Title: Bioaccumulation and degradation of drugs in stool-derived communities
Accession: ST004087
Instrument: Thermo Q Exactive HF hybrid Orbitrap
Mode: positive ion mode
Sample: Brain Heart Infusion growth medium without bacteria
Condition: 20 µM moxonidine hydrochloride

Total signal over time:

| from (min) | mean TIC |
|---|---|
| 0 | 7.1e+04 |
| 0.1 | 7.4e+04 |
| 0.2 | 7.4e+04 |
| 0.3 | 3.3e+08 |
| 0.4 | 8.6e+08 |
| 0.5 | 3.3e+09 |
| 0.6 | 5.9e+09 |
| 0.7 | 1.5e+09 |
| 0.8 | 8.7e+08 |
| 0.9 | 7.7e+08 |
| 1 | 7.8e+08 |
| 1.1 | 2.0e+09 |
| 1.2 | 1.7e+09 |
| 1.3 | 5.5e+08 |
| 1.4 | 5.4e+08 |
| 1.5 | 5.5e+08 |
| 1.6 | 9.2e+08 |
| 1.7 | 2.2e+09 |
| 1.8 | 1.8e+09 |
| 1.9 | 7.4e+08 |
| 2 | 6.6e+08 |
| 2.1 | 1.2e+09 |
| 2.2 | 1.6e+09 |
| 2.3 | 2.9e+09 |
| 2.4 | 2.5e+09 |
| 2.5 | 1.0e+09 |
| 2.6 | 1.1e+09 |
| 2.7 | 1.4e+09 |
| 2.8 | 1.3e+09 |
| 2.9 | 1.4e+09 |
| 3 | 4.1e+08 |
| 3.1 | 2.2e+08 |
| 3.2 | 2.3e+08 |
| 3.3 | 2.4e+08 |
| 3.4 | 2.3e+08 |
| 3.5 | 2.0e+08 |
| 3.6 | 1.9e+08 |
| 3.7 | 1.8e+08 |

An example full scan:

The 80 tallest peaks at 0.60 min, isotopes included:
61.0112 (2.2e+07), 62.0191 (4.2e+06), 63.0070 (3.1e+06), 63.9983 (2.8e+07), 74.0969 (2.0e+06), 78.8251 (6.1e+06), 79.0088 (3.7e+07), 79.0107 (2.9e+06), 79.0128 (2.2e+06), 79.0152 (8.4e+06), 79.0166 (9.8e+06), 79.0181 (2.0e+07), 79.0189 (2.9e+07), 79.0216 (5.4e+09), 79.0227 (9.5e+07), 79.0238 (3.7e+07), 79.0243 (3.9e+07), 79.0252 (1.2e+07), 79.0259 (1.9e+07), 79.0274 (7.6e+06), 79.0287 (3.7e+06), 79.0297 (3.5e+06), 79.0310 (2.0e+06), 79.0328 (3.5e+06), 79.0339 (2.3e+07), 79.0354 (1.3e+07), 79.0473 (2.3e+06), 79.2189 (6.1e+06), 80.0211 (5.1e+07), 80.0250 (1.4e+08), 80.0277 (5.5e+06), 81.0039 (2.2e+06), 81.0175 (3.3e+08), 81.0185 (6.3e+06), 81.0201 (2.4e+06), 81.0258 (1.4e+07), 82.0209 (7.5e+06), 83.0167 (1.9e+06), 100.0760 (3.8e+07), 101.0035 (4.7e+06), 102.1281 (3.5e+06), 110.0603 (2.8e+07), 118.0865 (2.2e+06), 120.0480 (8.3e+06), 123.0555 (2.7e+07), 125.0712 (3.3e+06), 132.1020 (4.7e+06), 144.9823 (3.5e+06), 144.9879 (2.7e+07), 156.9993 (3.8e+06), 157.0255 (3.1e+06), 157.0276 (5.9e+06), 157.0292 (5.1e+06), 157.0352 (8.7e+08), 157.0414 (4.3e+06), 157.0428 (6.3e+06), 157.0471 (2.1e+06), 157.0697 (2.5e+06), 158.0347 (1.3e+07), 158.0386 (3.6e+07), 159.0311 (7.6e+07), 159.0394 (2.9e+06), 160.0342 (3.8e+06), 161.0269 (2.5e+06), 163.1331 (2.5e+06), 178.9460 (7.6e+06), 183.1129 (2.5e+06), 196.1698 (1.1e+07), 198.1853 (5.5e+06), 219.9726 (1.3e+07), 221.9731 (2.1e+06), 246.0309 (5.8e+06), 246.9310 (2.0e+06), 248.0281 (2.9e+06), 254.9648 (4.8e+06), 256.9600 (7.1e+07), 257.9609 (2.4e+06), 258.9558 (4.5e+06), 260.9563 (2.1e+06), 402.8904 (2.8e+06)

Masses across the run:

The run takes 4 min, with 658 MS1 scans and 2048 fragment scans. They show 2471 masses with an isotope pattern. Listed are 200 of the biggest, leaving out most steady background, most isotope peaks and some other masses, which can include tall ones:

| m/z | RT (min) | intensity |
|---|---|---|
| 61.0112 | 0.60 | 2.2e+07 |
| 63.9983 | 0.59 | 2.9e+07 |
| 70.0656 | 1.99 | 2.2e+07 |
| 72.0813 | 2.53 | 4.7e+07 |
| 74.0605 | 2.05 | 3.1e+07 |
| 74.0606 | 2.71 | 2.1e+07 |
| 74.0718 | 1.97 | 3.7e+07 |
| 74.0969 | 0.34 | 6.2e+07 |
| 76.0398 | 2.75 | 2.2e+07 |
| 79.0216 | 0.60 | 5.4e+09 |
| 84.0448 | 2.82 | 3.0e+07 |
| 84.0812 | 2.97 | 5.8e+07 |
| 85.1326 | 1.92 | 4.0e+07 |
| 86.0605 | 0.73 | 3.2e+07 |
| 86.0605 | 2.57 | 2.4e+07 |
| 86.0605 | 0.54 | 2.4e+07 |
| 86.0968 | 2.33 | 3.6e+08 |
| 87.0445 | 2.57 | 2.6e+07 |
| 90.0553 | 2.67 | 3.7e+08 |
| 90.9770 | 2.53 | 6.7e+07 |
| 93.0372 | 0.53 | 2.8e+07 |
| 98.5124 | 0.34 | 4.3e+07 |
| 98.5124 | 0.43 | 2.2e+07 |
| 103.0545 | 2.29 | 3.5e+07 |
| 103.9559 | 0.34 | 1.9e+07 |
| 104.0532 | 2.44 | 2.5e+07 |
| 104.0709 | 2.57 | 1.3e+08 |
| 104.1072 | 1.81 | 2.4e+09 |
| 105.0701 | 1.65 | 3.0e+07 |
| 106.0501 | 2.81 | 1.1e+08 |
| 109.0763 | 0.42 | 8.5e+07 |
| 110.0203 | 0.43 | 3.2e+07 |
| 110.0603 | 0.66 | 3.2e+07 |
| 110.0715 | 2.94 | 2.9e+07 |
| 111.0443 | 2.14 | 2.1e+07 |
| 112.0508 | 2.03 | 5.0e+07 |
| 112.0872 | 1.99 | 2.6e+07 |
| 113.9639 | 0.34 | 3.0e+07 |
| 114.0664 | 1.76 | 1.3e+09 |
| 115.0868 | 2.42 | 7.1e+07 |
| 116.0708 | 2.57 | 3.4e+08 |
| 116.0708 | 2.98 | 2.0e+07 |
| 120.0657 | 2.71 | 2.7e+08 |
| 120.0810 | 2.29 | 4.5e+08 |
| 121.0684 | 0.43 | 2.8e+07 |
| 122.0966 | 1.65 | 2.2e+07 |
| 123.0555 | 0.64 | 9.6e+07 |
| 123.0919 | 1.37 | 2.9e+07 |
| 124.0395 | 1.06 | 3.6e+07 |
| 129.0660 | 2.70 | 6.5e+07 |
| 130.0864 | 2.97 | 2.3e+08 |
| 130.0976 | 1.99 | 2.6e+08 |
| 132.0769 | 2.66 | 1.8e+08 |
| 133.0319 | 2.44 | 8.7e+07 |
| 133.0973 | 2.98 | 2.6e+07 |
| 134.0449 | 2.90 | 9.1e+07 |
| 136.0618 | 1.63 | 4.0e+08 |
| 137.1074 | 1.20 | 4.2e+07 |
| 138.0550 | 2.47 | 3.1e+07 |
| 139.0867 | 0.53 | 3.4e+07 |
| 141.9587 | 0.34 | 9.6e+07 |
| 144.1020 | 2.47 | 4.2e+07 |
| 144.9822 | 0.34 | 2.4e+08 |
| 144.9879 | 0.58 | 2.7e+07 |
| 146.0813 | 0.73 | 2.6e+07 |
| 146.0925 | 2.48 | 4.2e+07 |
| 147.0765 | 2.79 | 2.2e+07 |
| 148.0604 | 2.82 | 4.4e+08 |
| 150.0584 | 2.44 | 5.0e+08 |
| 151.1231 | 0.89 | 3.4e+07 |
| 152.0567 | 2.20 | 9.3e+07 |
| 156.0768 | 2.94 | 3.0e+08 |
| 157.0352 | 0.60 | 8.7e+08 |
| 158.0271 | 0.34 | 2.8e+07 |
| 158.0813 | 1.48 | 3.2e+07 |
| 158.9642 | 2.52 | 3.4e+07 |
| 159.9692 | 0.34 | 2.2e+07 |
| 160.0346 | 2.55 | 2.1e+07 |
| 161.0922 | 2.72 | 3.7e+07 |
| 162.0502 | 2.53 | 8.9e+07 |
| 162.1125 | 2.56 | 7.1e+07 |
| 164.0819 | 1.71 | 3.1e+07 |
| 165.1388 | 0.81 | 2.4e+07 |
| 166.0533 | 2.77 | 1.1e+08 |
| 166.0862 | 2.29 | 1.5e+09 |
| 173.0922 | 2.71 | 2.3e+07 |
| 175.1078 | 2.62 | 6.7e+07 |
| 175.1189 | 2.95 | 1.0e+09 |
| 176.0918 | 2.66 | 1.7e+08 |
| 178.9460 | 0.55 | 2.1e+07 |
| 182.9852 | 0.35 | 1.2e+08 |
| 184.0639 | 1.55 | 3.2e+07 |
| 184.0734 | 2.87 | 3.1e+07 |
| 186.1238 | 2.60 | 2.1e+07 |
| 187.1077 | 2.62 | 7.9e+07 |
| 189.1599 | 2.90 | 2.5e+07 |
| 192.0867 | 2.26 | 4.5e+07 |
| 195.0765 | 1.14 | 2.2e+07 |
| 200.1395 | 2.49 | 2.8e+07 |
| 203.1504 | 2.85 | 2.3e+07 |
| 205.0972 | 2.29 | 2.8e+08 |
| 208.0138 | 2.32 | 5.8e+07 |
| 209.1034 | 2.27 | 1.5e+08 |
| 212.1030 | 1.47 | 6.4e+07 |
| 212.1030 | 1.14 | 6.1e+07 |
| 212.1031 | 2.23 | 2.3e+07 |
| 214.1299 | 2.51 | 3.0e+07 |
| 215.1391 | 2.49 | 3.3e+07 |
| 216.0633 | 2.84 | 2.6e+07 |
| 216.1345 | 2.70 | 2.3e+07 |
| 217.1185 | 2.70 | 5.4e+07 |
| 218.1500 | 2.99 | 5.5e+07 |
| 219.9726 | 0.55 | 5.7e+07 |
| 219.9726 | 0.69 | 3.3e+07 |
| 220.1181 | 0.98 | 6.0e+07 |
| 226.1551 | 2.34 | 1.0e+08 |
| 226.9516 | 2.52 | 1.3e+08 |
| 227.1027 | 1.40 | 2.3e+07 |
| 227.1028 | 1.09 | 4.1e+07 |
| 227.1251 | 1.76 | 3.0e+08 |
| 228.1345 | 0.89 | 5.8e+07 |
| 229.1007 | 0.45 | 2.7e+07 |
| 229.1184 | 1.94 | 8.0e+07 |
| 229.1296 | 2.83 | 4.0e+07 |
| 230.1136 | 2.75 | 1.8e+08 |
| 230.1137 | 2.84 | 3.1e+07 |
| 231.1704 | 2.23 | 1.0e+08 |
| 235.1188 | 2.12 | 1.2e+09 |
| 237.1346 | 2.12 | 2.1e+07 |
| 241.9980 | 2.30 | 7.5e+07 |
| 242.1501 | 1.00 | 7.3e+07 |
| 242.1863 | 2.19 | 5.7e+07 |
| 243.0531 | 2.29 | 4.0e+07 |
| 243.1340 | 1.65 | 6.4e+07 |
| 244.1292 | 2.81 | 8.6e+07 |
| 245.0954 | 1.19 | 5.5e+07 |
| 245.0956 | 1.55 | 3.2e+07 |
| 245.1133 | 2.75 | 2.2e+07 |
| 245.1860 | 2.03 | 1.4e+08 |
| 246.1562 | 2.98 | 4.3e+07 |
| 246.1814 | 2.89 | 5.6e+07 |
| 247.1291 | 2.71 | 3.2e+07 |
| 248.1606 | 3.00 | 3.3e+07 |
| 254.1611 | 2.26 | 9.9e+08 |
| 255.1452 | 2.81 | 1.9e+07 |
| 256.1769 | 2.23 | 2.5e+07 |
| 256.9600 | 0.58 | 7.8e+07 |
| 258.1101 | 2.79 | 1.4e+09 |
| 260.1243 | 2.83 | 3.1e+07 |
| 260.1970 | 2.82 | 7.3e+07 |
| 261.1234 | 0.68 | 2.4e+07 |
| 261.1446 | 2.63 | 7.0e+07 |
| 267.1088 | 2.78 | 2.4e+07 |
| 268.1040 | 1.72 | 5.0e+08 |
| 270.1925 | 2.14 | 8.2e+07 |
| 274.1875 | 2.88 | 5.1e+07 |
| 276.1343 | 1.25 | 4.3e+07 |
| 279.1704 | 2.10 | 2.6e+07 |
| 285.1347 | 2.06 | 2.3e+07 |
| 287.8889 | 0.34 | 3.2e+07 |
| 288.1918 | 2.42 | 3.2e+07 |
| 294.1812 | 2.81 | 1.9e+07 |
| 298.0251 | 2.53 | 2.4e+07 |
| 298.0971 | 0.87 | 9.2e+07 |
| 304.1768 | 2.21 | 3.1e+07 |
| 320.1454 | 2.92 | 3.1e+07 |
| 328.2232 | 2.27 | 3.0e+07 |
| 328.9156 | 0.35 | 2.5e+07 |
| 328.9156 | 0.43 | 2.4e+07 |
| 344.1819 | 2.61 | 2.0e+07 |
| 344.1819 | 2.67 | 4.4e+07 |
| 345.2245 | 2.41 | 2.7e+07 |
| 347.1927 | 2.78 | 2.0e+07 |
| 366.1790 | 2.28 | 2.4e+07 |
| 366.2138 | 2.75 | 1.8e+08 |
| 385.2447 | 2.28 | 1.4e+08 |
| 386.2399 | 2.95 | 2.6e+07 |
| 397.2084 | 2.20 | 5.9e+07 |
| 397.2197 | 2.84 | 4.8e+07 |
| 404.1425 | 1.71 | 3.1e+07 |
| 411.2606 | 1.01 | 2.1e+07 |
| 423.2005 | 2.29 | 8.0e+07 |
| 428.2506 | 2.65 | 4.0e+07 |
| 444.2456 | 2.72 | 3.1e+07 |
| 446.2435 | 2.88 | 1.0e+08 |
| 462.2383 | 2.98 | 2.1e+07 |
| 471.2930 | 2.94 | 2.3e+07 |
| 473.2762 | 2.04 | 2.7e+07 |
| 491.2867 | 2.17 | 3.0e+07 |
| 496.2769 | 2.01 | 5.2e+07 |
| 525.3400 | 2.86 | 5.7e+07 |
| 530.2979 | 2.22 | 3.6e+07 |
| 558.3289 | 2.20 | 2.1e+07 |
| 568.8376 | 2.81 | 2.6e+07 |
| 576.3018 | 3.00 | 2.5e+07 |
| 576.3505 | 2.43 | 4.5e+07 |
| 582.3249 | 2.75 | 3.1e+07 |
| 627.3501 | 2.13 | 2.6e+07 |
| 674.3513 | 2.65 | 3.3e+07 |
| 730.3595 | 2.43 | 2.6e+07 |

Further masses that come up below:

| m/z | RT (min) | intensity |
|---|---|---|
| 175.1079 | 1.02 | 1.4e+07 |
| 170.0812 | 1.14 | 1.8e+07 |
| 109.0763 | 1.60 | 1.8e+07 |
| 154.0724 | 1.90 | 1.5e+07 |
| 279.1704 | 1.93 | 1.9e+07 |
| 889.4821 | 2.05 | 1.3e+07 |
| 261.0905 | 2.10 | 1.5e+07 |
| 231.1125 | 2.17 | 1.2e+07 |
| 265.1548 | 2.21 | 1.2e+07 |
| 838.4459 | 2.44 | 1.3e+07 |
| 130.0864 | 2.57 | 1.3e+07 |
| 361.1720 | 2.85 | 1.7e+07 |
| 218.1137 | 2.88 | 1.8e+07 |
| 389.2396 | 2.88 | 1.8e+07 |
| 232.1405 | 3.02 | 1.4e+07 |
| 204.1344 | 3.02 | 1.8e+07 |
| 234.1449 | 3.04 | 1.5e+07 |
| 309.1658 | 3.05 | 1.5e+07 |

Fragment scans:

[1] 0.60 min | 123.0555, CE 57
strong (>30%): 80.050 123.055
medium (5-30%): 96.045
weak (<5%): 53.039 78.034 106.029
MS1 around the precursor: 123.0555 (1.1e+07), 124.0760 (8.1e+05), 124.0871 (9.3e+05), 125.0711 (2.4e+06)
Neutral formula C6H6N2O ([M+H]+); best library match Nicotinamide, SMILES NC(=O)c1cccnc1. Belongs to Pyridines and derivatives.
Assigned peaks:
123.055: C6H7N2O+ precursor
106.029: C6H4NO+
96.045: C5H6NO+
80.050: C5H6N+
78.034: C5H4N+
53.039: C4H5+

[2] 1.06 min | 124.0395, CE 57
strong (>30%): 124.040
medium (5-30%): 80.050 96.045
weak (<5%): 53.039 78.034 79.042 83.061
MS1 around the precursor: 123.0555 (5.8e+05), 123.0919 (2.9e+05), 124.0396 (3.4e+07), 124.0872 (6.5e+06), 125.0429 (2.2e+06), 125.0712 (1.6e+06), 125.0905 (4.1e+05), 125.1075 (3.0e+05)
C6H5NO2, seen as [M+H]+. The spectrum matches nicotinic acid, O=C(O)c1cccnc1 (MSI level 2). The spectrum does not separate it from Isonicotinic acid (O=C(O)c1ccncc1). Compound class: Organoheterocyclic compounds / Pyridines and derivatives.
Assigned peaks:
124.040: C6H6NO2+ precursor
96.045: C5H6NO+
80.050: C5H6N+
78.034: C5H4N+
53.039: C4H5+

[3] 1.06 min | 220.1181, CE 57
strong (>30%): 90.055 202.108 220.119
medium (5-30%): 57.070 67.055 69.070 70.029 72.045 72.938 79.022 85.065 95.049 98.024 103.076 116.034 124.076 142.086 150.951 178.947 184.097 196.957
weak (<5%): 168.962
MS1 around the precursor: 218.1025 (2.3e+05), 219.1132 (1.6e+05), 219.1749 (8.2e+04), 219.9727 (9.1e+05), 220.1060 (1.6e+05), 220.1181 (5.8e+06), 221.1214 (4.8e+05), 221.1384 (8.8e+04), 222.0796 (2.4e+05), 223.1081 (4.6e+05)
Tentative: pantothenic acid (C9H17NO5, [M+H]+), CC(C)(CO)C(O)C(=O)NCCC(=O)O, or a close isomer. Belongs to Organooxygen compounds.
Assigned peaks:
220.119: C9H18NO5+ precursor
202.108: C9H16NO4+
184.097: C9H14NO3+
142.086: C7H12NO2+
124.076: C7H10NO+
116.034: C4H6NO3+
103.076: C5H11O2+
98.024: C4H4NO2+
95.049: C6H7O+
90.055: C3H8NO2+
85.065: C5H9O+
72.045: C3H6NO+
70.029: C3H4NO+
69.070: C5H9+
67.055: C5H7+
57.070: C4H9+

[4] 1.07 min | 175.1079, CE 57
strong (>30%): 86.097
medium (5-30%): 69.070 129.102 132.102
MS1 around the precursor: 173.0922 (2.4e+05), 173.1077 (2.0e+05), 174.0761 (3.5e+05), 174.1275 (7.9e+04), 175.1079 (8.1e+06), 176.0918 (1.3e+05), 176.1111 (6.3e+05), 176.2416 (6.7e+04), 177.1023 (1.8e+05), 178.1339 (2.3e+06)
[M+H]+ of C7H14N2O3; a weak lead is 2-(carbamoylamino)-3-methylpentanoic acid, CCC(C)C(NC(N)=O)C(=O)O or something close to it. Confidence 0.51. Likely class: Carboxylic acids and derivatives.
Assigned peaks:
132.102: C6H14NO2+
129.102: C6H13N2O+
86.097: C5H12N+
69.070: C5H9+
Chance of each structure for C7H14N2O3 [M+H]+:
2-(carbamoylamino)-3-methylpentanoic acid, CCC(C)C(NC(N)=O)C(=O)O: 40%
CC(C)CC(NC(N)=O)C(=O)O: 4%
other: 56%

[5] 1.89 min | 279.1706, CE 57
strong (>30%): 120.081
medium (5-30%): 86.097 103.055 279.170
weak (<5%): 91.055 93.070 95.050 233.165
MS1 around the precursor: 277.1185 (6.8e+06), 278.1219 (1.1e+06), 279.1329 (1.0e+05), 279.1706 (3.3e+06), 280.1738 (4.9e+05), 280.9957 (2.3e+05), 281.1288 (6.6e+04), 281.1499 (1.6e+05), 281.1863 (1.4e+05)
[M+H]+ of C15H22N2O3; a weak lead is 2-[[(2S)-2-amino-3-phenylpropanoyl]amino]hexanoic acid, CCCCC(NC(=O)C(N)Cc1ccccc1)C(=O)O or something close to it. Confidence 0.52. Likely class: Carboxylic acids and derivatives.
Assigned peaks:
279.170: C15H23N2O3+ precursor
120.081: C8H10N+
103.055: C8H7+
95.050: C6H7O+
86.097: C5H12N+

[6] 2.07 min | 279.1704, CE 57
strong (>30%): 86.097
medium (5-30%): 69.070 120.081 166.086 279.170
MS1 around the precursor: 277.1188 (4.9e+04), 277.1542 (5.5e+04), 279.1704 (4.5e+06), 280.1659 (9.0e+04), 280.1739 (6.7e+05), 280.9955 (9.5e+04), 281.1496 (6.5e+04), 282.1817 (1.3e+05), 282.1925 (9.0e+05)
[M+H]+ of C15H22N2O3; a weak lead is H-Leu-Phe-OH, CC(C)CC(N)C(=O)NC(Cc1ccccc1)C(=O)O or something close to it. Confidence 0.52. Likely class: Carboxylic acids and derivatives.
Assigned peaks:
279.170: C15H23N2O3+ precursor
166.086: C9H12NO2+
120.081: C8H10N+
86.097: C5H12N+
69.070: C5H9+

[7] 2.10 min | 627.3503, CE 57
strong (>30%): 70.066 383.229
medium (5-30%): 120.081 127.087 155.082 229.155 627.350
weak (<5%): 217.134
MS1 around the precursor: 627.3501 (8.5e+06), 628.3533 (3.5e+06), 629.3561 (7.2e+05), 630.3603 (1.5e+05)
[M+H]+ of C32H46N6O7; probably Isoleucine, L-prolyl-phenylalanyl-prolylglycyl-prolyl-, CCC(C)C(NC(=O)C1CCCN1C(=O)CNC(=O)C1CCCN1C(=O)C(Cc1ccccc1)NC(=O)C1CCCN1)C(=O)O or a near isomer. Confidence 0.73. Likely class: Polypeptides.
Assigned peaks:
627.350: C32H47N6O7+ precursor
383.229: C18H31N4O5+
229.155: C11H21N2O3+
155.082: C7H11N2O2+
127.087: C6H11N2O+
120.081: C8H10N+
70.066: C4H8N+

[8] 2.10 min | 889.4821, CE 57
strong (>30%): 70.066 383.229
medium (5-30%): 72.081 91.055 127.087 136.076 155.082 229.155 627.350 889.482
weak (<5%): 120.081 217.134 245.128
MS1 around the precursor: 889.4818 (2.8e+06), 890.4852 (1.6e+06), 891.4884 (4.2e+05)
[M+H]+ of C46H64N8O10; a weak lead is CCC(C)C(NC(=O)C1CCCN1C(=O)CNC(=O)C1CCCN1C(=O)C(Cc1ccccc1)NC(=O)C1CCCN1C(=O)C(Cc1ccc(O)cc1)NC(=O)C(N)C(C)C)C(=O)O or something close to it. Confidence 0.52. Likely class: Carboxylic acids and derivatives.
Assigned peaks:
889.482: C46H65N8O10+ precursor
229.155: C11H21N2O3+
217.134: C13H17N2O+
155.082: C7H11N2O2+
136.076: C8H10NO+
127.087: C6H11N2O+
120.081: C8H10N+
91.055: C7H7+
72.081: C4H10N+
70.066: C4H8N+
Chance of each structure for C46H64N8O10 [M+H]+:
CCC(C)C(NC(=O)C1CCCN1C(=O)CNC(=O)C1CCCN1C(=O)C(Cc1ccccc1)NC(=O)C1CCCN1C(=O)C(Cc1ccc(O)cc1)NC(=O)C(N)C(C)C)C(=O)O: 23%
CCC(C)C(NC(=O)C1CCCN1C(=O)CNC(=O)C1CCCN1C(=O)C(Cc1ccccc1)NC(=O)C1CCCN1C(=O)C(NC(=O)C(N)Cc1ccc(O)cc1)C(C)C)C(=O)O (in silico): 3%
other: 74%

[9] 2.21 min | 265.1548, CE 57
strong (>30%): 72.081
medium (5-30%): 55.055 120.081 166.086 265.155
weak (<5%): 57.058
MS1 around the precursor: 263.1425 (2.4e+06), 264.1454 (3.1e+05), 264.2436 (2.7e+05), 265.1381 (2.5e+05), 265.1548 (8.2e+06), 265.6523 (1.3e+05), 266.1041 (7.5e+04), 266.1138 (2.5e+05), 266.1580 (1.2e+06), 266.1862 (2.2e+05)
[M+H]+, C14H20N2O3, CC(C)C(N)C(=O)NC(Cc1ccccc1)C(=O)O, Valylphenylalanine [level 2]. Class: Organic acids and derivatives > Carboxylic acids and derivatives.
Assigned peaks:
265.155: C14H21N2O3+ precursor
166.086: C9H12NO2+ (piece *NC(Cc1ccccc1)C(=O)O)
120.081: C8H10N+ phenylalanine immonium
72.081: C4H10N+ valine immonium
55.055: C4H7+

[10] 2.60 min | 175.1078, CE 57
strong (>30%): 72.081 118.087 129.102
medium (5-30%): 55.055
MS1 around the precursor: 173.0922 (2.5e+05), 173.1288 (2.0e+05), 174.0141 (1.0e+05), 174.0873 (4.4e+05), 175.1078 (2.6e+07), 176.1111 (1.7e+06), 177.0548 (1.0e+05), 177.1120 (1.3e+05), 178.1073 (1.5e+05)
C7H14N2O3, seen as [M+H]+. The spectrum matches Gly-Val, CC(C)C(N=C(O)CN)C(=O)O (MSI level 2). Compound class: Carboxylic acids and derivatives.
Assigned peaks:
129.102: C6H13N2O+
118.087: C5H12NO2+
72.081: C4H10N+ valine immonium
55.055: C4H7+

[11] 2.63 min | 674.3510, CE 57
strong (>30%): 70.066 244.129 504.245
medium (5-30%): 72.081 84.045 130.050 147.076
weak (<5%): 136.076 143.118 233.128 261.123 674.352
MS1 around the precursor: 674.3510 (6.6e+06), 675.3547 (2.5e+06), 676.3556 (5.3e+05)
[M+H]+ of C32H47N7O9; a weak lead is CC(N)C(=O)NC(C(=O)N1CCCC1C(=O)NC(Cc1ccc(O)cc1)C(=O)N1CCCC1C(=O)NC(CCC(N)=O)C(=O)O)C(C)C or something close to it. Confidence 0.55. Likely class: Carboxylic acids and derivatives.
Assigned peaks:
674.352: C32H48N7O9+ precursor
504.245: C24H34N5O7+
244.129: C10H18N3O4+
233.128: C13H17N2O2+
147.076: C5H11N2O3+
130.050: C5H8NO3+
84.045: C4H6NO+
72.081: C4H10N+
70.066: C4H8N+

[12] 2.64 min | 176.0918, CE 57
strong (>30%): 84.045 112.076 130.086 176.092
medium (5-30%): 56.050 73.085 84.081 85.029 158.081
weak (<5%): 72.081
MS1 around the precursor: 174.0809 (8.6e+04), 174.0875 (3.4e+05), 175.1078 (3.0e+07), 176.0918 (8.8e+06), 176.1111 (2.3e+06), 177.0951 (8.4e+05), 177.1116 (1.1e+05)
C7H13NO4, [M+H]+, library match (level 2). SMILES C(CC(=O)O)C(NCC)C(=O)O.
Assigned peaks:
176.092: C7H14NO4+ precursor
158.081: C7H12NO3+
130.086: C6H12NO2+
112.076: C6H10NO+
85.029: C4H5O2+
84.081: C5H10N+
84.045: C4H6NO+

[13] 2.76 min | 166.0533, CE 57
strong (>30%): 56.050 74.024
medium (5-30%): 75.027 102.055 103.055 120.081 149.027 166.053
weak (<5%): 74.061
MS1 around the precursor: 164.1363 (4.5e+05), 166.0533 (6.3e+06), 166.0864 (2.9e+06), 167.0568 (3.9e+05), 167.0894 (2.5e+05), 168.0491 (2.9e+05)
C5H11NO3S, seen as [M+H]+. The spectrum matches Methionine sulfoxide, CS(=O)CCC(N)C(=O)O (MSI level 2). Class: Carboxylic acids and derivatives.
Assigned peaks:
166.053: C5H12NO3S+ precursor
149.027: C5H9O3S+
102.055: C4H8NO2+ (piece *CCC(N)C(=O)O)
74.061: C3H8NO+
74.024: C2H4NO2+
56.050: C3H6N+

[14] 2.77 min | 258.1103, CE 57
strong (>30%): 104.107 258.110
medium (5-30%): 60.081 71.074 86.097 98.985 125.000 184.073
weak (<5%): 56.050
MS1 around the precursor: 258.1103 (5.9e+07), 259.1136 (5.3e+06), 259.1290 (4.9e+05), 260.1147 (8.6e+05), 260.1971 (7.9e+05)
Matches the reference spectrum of Glycero-3-phosphocholine. Formula C8H20NO6P, ion [M+H]+, structure C[N+](C)(C)CCOP(=O)([O-])OCC(O)CO. Stereochemistry is not determined. Compound class: Glycerophospholipids.
Assigned peaks:
258.110: C8H21NO6P+ precursor
184.073: C5H15NO4P+
125.000: C2H6O4P+
104.107: C5H14NO+
98.985: H4O4P+
86.097: C5H12N+
60.081: C3H10N+
56.050: C3H6N+

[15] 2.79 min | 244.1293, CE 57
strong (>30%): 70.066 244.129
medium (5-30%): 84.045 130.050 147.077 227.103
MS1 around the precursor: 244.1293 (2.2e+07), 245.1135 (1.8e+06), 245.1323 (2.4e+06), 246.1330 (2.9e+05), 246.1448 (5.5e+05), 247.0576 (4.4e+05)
[M+H]+ of C10H17N3O4; probably Pro-Gln, NC(=O)CCC(NC(=O)C1CCCN1)C(=O)O or a near isomer. Confidence 0.83. Likely class: Carboxylic acids and derivatives.
Assigned peaks:
244.129: C10H18N3O4+ precursor
227.103: C10H15N2O4+
147.077: C5H11N2O3+
130.050: C5H8NO3+
84.045: C4H6NO+
70.066: C4H8N+

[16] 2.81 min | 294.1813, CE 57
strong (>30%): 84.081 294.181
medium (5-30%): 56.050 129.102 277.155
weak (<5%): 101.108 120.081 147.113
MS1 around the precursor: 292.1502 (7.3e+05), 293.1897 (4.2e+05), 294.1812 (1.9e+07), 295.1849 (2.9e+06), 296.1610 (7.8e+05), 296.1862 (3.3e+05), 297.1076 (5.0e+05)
[M+H]+ of C15H23N3O3; a weak lead is Lysylphenylalanine, NCCCCC(N)C(=O)NC(Cc1ccccc1)C(=O)O or something close to it. Confidence 0.59. Likely class: Carboxylic acids and derivatives.
Assigned peaks:
294.181: C15H24N3O3+ precursor
277.155: C15H21N2O3+
147.113: C6H15N2O2+
129.102: C6H13N2O+
84.081: C5H10N+
56.050: C3H6N+

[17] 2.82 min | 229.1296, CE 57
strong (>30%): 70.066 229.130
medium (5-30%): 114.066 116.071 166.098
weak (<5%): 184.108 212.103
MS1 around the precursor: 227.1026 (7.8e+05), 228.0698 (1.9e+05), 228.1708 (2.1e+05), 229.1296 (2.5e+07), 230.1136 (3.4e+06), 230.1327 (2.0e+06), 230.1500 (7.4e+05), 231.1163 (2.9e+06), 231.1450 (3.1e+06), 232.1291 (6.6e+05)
Formula C9H16N4O3, ion [M+H]+. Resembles N(delta)-(5-Methyl-4-oxo-2-imidazolin-2-yl)ornithine (CC1N=C(NCCCC(N)C(=O)O)NC1=O) but not peak for peak; possibly an isomer. Could also be Cc1[nH]c(NCCCC(N)C(=O)O)nc1O. Compound class: Carboxylic acids and derivatives.
Assigned peaks:
229.130: C9H17N4O3+ precursor
212.103: C9H14N3O3+
184.108: C8H14N3O2+
166.098: C8H12N3O+
116.071: C5H10NO2+
114.066: C4H8N3O+
70.066: C4H8N+

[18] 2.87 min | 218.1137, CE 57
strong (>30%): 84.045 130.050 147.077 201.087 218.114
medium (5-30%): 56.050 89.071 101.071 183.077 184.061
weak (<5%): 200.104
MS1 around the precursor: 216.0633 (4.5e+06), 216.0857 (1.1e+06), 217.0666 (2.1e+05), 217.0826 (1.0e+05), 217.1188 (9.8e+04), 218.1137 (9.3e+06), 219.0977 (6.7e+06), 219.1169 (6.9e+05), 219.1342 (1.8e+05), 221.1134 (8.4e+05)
[M+H]+ of C8H15N3O4; a weak lead is Alanyl-l-glutamine, CC(N)C(=O)NC(CCC(N)=O)C(=O)O or something close to it. Confidence 0.66. Likely class: Carboxylic acids and derivatives.
Assigned peaks:
218.114: C8H16N3O4+ precursor
201.087: C8H13N2O4+
183.077: C8H11N2O3+
147.077: C5H11N2O3+
130.050: C5H8NO3+
101.071: C4H9N2O+
89.071: C3H9N2O+
84.045: C4H6NO+
56.050: C3H6N+

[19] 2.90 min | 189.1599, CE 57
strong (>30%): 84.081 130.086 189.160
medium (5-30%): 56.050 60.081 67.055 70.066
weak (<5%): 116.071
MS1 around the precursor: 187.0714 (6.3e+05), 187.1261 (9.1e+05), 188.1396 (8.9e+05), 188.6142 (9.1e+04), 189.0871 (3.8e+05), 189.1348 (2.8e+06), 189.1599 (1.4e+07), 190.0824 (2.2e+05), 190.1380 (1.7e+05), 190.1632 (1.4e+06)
Putatively Nepsilon,nepsilon,nepsilon-trimethyllysine (C9H20N2O2, [M+H]+): C[N+](C)(C)CCCCC(N)C(=O)[O-] A positional isomer or stereoisomer could give the same spectrum. Belongs to Carboxylic acids and derivatives.
Assigned peaks:
189.160: C9H21N2O2+ precursor
130.086: C6H12NO2+
84.081: C5H10N+
67.055: C5H7+
60.081: C3H10N+ protonated trimethylamine
56.050: C3H6N+

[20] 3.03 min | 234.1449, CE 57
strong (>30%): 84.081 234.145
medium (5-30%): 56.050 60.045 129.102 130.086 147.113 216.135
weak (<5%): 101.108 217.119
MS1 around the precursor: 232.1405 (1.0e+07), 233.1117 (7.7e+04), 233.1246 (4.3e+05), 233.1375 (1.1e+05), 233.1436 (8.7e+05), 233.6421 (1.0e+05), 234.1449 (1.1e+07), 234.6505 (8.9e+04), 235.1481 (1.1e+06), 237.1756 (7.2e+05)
[M+H]+ of C9H19N3O4; probably Seryl-lysine, NCCCCC(NC(=O)C(N)CO)C(=O)O or a near isomer. Confidence 0.78. Likely class: Carboxylic acids and derivatives.
Assigned peaks:
234.145: C9H20N3O4+ precursor
217.119: C9H17N2O4+
216.135: C9H18N3O3+
147.113: C6H15N2O2+
130.086: C6H12NO2+
129.102: C6H13N2O+
101.108: C5H13N2+
84.081: C5H10N+
60.045: C2H6NO+
56.050: C3H6N+

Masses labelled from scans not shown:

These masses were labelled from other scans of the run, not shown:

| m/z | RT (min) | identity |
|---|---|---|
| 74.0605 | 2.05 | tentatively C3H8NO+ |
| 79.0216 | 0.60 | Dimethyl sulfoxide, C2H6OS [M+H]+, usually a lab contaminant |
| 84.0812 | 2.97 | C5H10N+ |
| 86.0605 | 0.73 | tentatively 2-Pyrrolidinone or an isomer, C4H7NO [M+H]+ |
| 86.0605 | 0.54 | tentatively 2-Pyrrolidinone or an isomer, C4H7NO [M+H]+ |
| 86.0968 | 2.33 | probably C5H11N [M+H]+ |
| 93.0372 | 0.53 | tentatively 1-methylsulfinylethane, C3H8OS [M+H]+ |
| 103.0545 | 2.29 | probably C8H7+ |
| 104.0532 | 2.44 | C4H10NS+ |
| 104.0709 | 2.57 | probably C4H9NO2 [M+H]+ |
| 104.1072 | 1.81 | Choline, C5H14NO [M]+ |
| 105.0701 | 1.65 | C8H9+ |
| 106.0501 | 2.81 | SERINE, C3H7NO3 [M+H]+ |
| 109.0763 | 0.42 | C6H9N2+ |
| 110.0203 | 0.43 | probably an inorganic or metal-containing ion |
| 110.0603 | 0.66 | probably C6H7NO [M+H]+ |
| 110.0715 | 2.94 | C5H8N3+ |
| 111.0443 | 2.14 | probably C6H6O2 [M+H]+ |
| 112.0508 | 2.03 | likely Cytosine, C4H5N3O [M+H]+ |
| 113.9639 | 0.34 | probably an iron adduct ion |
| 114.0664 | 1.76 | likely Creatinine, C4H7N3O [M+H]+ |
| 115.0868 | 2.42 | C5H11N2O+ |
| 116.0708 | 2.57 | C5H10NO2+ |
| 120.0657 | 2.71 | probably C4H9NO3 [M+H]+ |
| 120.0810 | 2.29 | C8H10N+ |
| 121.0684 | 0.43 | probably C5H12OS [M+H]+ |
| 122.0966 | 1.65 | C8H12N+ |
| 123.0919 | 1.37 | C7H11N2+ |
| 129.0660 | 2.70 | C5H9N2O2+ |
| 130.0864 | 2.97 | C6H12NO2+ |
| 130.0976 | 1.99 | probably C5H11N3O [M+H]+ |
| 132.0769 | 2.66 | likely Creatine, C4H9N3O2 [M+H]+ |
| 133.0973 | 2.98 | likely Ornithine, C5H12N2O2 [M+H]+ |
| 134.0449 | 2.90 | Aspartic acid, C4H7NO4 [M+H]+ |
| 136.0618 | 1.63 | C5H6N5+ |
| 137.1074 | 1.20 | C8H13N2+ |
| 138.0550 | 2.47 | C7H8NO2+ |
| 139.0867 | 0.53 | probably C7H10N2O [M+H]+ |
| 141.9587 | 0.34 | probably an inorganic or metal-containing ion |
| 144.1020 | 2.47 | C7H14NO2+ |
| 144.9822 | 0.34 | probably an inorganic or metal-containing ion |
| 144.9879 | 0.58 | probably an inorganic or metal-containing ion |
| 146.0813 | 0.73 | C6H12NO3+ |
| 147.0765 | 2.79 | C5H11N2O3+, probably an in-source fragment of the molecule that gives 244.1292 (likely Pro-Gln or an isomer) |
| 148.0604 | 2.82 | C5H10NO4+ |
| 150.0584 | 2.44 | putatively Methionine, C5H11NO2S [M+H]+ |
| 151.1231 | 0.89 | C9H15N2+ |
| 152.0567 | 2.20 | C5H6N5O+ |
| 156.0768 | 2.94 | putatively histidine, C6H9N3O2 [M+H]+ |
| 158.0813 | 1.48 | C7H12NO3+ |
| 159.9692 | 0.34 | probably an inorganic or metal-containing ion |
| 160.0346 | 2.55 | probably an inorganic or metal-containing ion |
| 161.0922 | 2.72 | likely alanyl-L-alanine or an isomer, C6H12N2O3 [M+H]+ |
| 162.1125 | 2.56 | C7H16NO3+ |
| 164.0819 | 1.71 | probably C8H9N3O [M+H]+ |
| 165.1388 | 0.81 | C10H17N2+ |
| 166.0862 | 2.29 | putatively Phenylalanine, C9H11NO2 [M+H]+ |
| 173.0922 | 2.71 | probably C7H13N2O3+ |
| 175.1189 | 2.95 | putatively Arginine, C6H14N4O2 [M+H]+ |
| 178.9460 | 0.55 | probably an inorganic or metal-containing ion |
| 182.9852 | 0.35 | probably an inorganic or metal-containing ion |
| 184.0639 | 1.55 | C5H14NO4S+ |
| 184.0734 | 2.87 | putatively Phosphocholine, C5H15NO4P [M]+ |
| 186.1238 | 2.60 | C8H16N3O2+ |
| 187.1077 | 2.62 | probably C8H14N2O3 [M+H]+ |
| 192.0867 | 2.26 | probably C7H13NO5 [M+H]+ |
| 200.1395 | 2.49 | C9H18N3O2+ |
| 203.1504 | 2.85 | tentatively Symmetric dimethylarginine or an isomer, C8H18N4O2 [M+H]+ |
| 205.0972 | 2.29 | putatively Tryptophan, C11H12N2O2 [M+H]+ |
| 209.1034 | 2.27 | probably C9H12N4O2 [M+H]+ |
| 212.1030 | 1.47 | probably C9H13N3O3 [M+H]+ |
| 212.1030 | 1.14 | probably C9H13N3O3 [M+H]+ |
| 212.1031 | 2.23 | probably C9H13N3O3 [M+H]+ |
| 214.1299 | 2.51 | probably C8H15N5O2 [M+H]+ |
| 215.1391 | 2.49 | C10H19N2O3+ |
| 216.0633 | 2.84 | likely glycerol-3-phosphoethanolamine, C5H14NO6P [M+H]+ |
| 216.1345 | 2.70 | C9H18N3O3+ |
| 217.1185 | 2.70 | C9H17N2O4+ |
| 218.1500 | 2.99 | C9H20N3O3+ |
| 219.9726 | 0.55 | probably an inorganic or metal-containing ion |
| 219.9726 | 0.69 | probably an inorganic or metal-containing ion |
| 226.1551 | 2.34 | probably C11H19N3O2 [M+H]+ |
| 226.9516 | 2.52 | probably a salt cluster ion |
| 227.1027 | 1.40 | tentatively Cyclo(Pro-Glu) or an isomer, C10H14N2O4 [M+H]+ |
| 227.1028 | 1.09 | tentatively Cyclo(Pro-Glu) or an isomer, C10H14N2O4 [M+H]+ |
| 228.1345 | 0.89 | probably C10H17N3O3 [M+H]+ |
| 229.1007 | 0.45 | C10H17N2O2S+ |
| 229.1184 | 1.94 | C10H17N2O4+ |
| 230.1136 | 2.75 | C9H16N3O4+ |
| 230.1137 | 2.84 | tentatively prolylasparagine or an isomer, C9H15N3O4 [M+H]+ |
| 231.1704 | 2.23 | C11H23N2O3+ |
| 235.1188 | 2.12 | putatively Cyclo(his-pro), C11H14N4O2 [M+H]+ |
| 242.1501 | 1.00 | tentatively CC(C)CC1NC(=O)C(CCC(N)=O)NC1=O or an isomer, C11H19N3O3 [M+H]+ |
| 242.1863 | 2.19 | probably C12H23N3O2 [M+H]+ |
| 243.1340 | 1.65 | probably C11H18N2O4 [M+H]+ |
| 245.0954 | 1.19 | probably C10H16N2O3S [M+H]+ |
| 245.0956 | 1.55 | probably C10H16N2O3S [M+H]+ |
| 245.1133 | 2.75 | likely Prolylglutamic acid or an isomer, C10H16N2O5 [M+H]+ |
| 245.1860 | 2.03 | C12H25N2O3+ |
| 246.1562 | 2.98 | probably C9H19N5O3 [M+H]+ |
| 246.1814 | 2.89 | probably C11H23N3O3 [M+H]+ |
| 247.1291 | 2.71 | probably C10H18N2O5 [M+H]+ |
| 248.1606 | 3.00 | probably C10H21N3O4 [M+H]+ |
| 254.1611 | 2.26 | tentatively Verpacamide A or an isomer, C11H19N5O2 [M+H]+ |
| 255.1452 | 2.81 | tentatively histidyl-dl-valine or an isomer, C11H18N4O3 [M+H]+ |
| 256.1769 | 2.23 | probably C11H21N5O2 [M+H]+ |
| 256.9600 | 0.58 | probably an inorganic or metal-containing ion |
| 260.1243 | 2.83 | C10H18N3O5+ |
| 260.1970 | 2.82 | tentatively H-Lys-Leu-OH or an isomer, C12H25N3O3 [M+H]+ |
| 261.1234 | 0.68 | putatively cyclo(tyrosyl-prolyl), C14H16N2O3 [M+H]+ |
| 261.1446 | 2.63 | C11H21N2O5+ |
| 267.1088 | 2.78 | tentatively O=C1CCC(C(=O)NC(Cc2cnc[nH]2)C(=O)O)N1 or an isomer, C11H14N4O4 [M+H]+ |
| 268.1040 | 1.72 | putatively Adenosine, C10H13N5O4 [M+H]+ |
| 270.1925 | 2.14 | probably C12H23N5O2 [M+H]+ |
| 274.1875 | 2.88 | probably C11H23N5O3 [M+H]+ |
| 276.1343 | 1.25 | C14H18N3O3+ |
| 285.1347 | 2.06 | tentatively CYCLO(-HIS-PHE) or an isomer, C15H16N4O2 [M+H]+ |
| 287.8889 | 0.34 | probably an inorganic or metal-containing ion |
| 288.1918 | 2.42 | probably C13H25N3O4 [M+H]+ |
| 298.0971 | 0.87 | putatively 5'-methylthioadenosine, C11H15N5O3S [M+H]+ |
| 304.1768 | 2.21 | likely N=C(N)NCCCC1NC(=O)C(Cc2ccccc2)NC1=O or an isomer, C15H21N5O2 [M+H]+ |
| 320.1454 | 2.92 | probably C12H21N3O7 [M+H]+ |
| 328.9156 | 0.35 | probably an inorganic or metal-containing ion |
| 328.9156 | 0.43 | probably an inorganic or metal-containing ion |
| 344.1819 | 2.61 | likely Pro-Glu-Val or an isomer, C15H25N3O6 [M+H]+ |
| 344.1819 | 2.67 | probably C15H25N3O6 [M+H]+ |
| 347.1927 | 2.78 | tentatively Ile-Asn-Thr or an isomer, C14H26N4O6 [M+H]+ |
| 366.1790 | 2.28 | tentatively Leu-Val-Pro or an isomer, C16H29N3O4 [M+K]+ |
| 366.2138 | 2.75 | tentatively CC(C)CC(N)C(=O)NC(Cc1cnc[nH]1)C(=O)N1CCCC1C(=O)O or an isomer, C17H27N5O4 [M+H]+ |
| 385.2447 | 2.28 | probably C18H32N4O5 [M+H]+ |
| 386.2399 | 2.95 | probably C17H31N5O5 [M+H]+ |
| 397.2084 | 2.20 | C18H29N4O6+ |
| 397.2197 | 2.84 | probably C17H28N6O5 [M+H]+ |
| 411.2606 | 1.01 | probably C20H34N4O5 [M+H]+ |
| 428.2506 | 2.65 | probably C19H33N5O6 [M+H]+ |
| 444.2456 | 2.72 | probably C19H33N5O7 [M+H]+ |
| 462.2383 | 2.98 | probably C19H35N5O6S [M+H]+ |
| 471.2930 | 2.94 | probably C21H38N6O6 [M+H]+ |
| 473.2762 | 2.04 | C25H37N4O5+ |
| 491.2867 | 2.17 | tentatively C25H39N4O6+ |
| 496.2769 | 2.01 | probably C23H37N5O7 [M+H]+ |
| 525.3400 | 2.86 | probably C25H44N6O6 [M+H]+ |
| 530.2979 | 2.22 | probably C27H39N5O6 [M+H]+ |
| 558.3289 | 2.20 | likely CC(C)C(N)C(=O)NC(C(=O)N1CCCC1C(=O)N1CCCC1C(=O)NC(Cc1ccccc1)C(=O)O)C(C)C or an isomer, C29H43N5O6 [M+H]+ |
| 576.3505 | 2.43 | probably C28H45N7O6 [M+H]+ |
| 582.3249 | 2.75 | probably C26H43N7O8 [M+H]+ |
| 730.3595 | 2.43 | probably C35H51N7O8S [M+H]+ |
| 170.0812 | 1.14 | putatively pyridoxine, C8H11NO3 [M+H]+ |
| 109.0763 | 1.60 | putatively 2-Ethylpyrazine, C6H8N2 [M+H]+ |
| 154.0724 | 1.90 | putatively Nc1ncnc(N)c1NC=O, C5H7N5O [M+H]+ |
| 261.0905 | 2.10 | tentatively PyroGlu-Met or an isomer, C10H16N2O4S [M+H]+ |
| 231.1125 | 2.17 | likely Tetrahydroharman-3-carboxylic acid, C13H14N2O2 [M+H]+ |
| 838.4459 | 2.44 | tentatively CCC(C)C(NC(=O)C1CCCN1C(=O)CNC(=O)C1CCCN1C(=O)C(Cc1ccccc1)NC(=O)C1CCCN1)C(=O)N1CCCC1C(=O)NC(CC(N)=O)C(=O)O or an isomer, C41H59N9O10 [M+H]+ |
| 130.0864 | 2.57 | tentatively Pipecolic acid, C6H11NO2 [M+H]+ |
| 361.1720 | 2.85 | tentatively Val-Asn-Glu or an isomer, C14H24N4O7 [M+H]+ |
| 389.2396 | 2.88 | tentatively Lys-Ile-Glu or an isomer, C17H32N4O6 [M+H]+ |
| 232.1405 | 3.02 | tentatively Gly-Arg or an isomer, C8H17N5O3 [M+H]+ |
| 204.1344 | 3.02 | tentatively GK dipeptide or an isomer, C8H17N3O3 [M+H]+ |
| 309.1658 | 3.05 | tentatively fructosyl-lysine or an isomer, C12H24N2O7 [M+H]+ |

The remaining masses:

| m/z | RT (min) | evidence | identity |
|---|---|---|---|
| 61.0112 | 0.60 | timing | probably [M+H-H2O]+ of the molecule that gives 79.0216 (Dimethyl sulfoxide), usually a lab contaminant |
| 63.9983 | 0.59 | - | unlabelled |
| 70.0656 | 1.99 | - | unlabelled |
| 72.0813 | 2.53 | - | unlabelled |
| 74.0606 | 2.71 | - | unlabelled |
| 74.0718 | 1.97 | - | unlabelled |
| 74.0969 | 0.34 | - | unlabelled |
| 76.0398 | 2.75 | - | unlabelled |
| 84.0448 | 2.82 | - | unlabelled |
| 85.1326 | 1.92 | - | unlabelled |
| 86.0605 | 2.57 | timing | probably [M+H-H2O]+ of the molecule that gives 104.0709 (C4H9NO2) |
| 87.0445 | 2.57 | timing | probably [M+H-NH3]+ of the molecule that gives 104.0709 (C4H9NO2) |
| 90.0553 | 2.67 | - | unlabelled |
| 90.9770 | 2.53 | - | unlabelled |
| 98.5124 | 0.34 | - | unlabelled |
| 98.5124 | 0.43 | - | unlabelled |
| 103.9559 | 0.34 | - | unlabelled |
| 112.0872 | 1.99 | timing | probably [M+H-H2O]+ of the molecule that gives 130.0976 (C5H11N3O) |
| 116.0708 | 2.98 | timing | probably [M+H-NH3]+ of the molecule that gives 133.0973 (likely Ornithine) |
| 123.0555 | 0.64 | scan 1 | putatively Nicotinamide, C6H6N2O [M+H]+ |
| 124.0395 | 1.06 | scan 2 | putatively nicotinic acid or an isomer, C6H5NO2 [M+H]+ |
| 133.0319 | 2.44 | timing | probably [M+H-NH3]+ of the molecule that gives 150.0584 (putatively Methionine) |
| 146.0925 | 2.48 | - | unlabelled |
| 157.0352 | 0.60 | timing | probably [2M+H]+ of the molecule that gives 79.0216 (Dimethyl sulfoxide), usually a lab contaminant |
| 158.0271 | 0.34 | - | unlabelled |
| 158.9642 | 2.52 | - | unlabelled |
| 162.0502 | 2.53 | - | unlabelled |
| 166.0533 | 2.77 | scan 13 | putatively Methionine sulfoxide, C5H11NO3S [M+H]+ |
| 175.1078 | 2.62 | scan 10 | putatively Gly-Val, C7H14N2O3 [M+H]+ |
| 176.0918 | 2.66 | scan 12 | putatively CCNC(CCC(=O)O)C(=O)O, C7H13NO4 [M+H]+ |
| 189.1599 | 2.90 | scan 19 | putatively Nepsilon,nepsilon,nepsilon-trimethyllysine, C9H20N2O2 [M+H]+ |
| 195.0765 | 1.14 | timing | probably [M+H-NH3]+ of the molecule that gives 212.1030 (C9H13N3O3) |
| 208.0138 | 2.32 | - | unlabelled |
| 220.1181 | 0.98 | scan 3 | tentatively pantothenic acid or an isomer, C9H17NO5 [M+H]+ |
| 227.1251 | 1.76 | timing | probably [2M+H]+ of the molecule that gives 114.0664 (likely Creatinine) |
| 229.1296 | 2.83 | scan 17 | tentatively N(delta)-(5-Methyl-4-oxo-2-imidazolin-2-yl)ornithine or an isomer, C9H16N4O3 [M+H]+ |
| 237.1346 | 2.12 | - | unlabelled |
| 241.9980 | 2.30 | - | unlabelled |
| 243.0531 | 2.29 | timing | probably [M+K]+ of the molecule that gives 205.0972 (putatively Tryptophan) |
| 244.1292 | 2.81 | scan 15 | likely Pro-Gln or an isomer, C10H17N3O4 [M+H]+ |
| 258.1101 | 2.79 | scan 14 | putatively Glycero-3-phosphocholine, C8H20NO6P [M+H]+ |
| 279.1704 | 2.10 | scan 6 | tentatively H-Leu-Phe-OH or an isomer, C15H22N2O3 [M+H]+ |
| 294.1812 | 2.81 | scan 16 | tentatively Lysylphenylalanine or an isomer, C15H23N3O3 [M+H]+ |
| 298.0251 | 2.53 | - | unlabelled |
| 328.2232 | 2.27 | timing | probably [M+H]+ of the molecule that gives 366.1790 (tentatively Leu-Val-Pro or an isomer) |
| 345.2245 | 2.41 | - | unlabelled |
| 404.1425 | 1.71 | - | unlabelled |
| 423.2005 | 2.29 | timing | probably [M+K]+ of the molecule that gives 385.2447 (C18H32N4O5) |
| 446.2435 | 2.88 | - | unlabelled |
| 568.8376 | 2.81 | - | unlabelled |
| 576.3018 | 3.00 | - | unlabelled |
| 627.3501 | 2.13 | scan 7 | likely Isoleucine, L-prolyl-phenylalanyl-prolylglycyl-prolyl- or an isomer, C32H46N6O7 [M+H]+ |
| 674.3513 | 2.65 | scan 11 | tentatively CC(N)C(=O)NC(C(=O)N1CCCC1C(=O)NC(Cc1ccc(O)cc1)C(=O)N1CCCC1C(=O)NC(CCC(N)=O)C(=O)O)C(C)C or an isomer, C32H47N7O9 [M+H]+ |
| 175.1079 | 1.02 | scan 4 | tentatively 2-(carbamoylamino)-3-methylpentanoic acid or an isomer, C7H14N2O3 [M+H]+ |
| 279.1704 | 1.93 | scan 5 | tentatively 2-[[(2S)-2-amino-3-phenylpropanoyl]amino]hexanoic acid or an isomer, C15H22N2O3 [M+H]+ |
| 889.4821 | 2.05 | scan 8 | tentatively CCC(C)C(NC(=O)C1CCCN1C(=O)CNC(=O)C1CCCN1C(=O)C(Cc1ccccc1)NC(=O)C1CCCN1C(=O)C(Cc1ccc(O)cc1)NC(=O)C(N)C(C)C)C(=O)O or an isomer, C46H64N8O10 [M+H]+ |
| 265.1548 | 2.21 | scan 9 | putatively Valylphenylalanine, C14H20N2O3 [M+H]+ |
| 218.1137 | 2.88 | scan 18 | tentatively Alanyl-l-glutamine or an isomer, C8H15N3O4 [M+H]+ |
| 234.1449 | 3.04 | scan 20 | likely Seryl-lysine or an isomer, C9H19N3O4 [M+H]+ |

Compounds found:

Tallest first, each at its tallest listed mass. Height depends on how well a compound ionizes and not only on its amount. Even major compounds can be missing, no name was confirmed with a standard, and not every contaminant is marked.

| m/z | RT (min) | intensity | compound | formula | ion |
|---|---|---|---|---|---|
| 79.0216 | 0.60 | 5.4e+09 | Dimethyl sulfoxide, usually a lab contaminant | C2H6OS | [M+H]+ |
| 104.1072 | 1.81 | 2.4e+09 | Choline | C5H14NO | [M]+ |
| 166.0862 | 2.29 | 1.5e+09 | putatively Phenylalanine | C9H11NO2 | [M+H]+ |
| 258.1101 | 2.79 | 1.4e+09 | putatively Glycero-3-phosphocholine | C8H20NO6P | [M+H]+ |
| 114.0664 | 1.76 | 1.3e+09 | likely Creatinine | C4H7N3O | [M+H]+ |
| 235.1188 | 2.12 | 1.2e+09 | putatively Cyclo(his-pro) | C11H14N4O2 | [M+H]+ |
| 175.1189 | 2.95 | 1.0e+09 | putatively Arginine | C6H14N4O2 | [M+H]+ |
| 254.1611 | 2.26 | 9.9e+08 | tentatively Verpacamide A or an isomer | C11H19N5O2 | [M+H]+ |
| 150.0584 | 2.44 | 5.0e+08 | putatively Methionine | C5H11NO2S | [M+H]+ |
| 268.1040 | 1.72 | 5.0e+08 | putatively Adenosine | C10H13N5O4 | [M+H]+ |
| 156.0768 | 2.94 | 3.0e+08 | putatively histidine | C6H9N3O2 | [M+H]+ |
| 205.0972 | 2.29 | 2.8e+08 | putatively Tryptophan | C11H12N2O2 | [M+H]+ |
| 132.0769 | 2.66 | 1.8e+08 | likely Creatine | C4H9N3O2 | [M+H]+ |
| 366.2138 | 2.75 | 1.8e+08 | tentatively CC(C)CC(N)C(=O)NC(Cc1cnc[nH]1)C(=O)N1CCCC1C(=O)O or an isomer | C17H27N5O4 | [M+H]+ |
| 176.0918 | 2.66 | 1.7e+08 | putatively CCNC(CCC(=O)O)C(=O)O | C7H13NO4 | [M+H]+ |
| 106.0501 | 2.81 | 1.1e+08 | SERINE | C3H7NO3 | [M+H]+ |
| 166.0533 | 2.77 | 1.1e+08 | putatively Methionine sulfoxide | C5H11NO3S | [M+H]+ |
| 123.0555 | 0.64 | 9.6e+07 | putatively Nicotinamide | C6H6N2O | [M+H]+ |
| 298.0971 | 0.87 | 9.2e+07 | putatively 5'-methylthioadenosine | C11H15N5O3S | [M+H]+ |
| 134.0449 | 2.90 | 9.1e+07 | Aspartic acid | C4H7NO4 | [M+H]+ |
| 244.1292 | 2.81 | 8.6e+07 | likely Pro-Gln or an isomer | C10H17N3O4 | [M+H]+ |
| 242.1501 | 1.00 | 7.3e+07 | tentatively CC(C)CC1NC(=O)C(CCC(N)=O)NC1=O or an isomer | C11H19N3O3 | [M+H]+ |
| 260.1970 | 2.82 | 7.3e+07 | tentatively H-Lys-Leu-OH or an isomer | C12H25N3O3 | [M+H]+ |
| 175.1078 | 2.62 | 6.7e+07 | putatively Gly-Val | C7H14N2O3 | [M+H]+ |
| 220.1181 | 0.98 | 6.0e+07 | tentatively pantothenic acid or an isomer | C9H17NO5 | [M+H]+ |
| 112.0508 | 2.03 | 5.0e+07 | likely Cytosine | C4H5N3O | [M+H]+ |
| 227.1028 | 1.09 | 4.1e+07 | tentatively Cyclo(Pro-Glu) or an isomer | C10H14N2O4 | [M+H]+ |
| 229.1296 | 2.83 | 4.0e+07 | tentatively N(delta)-(5-Methyl-4-oxo-2-imidazolin-2-yl)ornithine or an isomer | C9H16N4O3 | [M+H]+ |
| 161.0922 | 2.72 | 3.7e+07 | likely alanyl-L-alanine or an isomer | C6H12N2O3 | [M+H]+ |
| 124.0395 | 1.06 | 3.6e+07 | putatively nicotinic acid or an isomer | C6H5NO2 | [M+H]+ |
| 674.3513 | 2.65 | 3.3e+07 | tentatively CC(N)C(=O)NC(C(=O)N1CCCC1C(=O)NC(Cc1ccc(O)cc1)C(=O)N1CCCC1C(=O)NC(CCC(N)=O)C(=O)O)C(C)C or an isomer | C32H47N7O9 | [M+H]+ |
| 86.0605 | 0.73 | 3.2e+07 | tentatively 2-Pyrrolidinone or an isomer | C4H7NO | [M+H]+ |
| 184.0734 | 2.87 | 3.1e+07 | putatively Phosphocholine | C5H15NO4P | [M]+ |
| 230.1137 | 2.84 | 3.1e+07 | tentatively prolylasparagine or an isomer | C9H15N3O4 | [M+H]+ |
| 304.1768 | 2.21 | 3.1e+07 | likely N=C(N)NCCCC1NC(=O)C(Cc2ccccc2)NC1=O or an isomer | C15H21N5O2 | [M+H]+ |
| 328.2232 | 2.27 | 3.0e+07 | tentatively Leu-Val-Pro or an isomer | C16H29N3O4 | probably [M+H]+ |
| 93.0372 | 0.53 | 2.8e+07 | tentatively 1-methylsulfinylethane | C3H8OS | [M+H]+ |
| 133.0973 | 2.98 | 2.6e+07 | likely Ornithine | C5H12N2O2 | [M+H]+ |
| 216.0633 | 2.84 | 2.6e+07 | likely glycerol-3-phosphoethanolamine | C5H14NO6P | [M+H]+ |
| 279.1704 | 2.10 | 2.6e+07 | tentatively H-Leu-Phe-OH or an isomer | C15H22N2O3 | [M+H]+ |
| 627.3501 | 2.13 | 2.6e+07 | likely Isoleucine, L-prolyl-phenylalanyl-prolylglycyl-prolyl- or an isomer | C32H46N6O7 | [M+H]+ |
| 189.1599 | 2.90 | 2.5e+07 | putatively Nepsilon,nepsilon,nepsilon-trimethyllysine | C9H20N2O2 | [M+H]+ |
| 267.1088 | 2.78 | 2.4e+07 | tentatively O=C1CCC(C(=O)NC(Cc2cnc[nH]2)C(=O)O)N1 or an isomer | C11H14N4O4 | [M+H]+ |
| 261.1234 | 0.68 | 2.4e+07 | putatively cyclo(tyrosyl-prolyl) | C14H16N2O3 | [M+H]+ |
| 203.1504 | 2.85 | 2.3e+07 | tentatively Symmetric dimethylarginine or an isomer | C8H18N4O2 | [M+H]+ |
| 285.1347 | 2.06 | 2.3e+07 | tentatively CYCLO(-HIS-PHE) or an isomer | C15H16N4O2 | [M+H]+ |
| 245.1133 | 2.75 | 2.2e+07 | likely Prolylglutamic acid or an isomer | C10H16N2O5 | [M+H]+ |
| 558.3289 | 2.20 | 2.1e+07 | likely CC(C)C(N)C(=O)NC(C(=O)N1CCCC1C(=O)N1CCCC1C(=O)NC(Cc1ccccc1)C(=O)O)C(C)C or an isomer | C29H43N5O6 | [M+H]+ |
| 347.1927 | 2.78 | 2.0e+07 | tentatively Ile-Asn-Thr or an isomer | C14H26N4O6 | [M+H]+ |
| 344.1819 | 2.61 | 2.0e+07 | likely Pro-Glu-Val or an isomer | C15H25N3O6 | [M+H]+ |
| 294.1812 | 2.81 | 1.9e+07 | tentatively Lysylphenylalanine or an isomer | C15H23N3O3 | [M+H]+ |
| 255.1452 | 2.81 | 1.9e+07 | tentatively histidyl-dl-valine or an isomer | C11H18N4O3 | [M+H]+ |
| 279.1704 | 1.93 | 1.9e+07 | tentatively 2-[[(2S)-2-amino-3-phenylpropanoyl]amino]hexanoic acid or an isomer | C15H22N2O3 | [M+H]+ |
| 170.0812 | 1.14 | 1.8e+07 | putatively pyridoxine | C8H11NO3 | [M+H]+ |
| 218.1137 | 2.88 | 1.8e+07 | tentatively Alanyl-l-glutamine or an isomer | C8H15N3O4 | [M+H]+ |
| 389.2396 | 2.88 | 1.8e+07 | tentatively Lys-Ile-Glu or an isomer | C17H32N4O6 | [M+H]+ |
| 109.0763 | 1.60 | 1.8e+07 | putatively 2-Ethylpyrazine | C6H8N2 | [M+H]+ |
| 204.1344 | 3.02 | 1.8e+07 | tentatively GK dipeptide or an isomer | C8H17N3O3 | [M+H]+ |
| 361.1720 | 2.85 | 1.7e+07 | tentatively Val-Asn-Glu or an isomer | C14H24N4O7 | [M+H]+ |
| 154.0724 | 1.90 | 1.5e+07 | putatively Nc1ncnc(N)c1NC=O | C5H7N5O | [M+H]+ |
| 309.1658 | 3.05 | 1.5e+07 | tentatively fructosyl-lysine or an isomer | C12H24N2O7 | [M+H]+ |
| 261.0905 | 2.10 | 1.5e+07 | tentatively PyroGlu-Met or an isomer | C10H16N2O4S | [M+H]+ |
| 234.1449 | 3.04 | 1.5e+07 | likely Seryl-lysine or an isomer | C9H19N3O4 | [M+H]+ |
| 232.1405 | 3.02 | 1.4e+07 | tentatively Gly-Arg or an isomer | C8H17N5O3 | [M+H]+ |
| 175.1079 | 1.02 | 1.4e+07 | tentatively 2-(carbamoylamino)-3-methylpentanoic acid or an isomer | C7H14N2O3 | [M+H]+ |
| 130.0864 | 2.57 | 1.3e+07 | tentatively Pipecolic acid | C6H11NO2 | [M+H]+ |
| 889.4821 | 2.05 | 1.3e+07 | tentatively CCC(C)C(NC(=O)C1CCCN1C(=O)CNC(=O)C1CCCN1C(=O)C(Cc1ccccc1)NC(=O)C1CCCN1C(=O)C(Cc1ccc(O)cc1)NC(=O)C(N)C(C)C)C(=O)O or an isomer | C46H64N8O10 | [M+H]+ |
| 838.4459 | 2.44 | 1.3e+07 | tentatively CCC(C)C(NC(=O)C1CCCN1C(=O)CNC(=O)C1CCCN1C(=O)C(Cc1ccccc1)NC(=O)C1CCCN1)C(=O)N1CCCC1C(=O)NC(CC(N)=O)C(=O)O or an isomer | C41H59N9O10 | [M+H]+ |
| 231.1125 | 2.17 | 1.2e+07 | likely Tetrahydroharman-3-carboxylic acid | C13H14N2O2 | [M+H]+ |
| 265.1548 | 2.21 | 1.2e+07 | putatively Valylphenylalanine | C14H20N2O3 | [M+H]+ |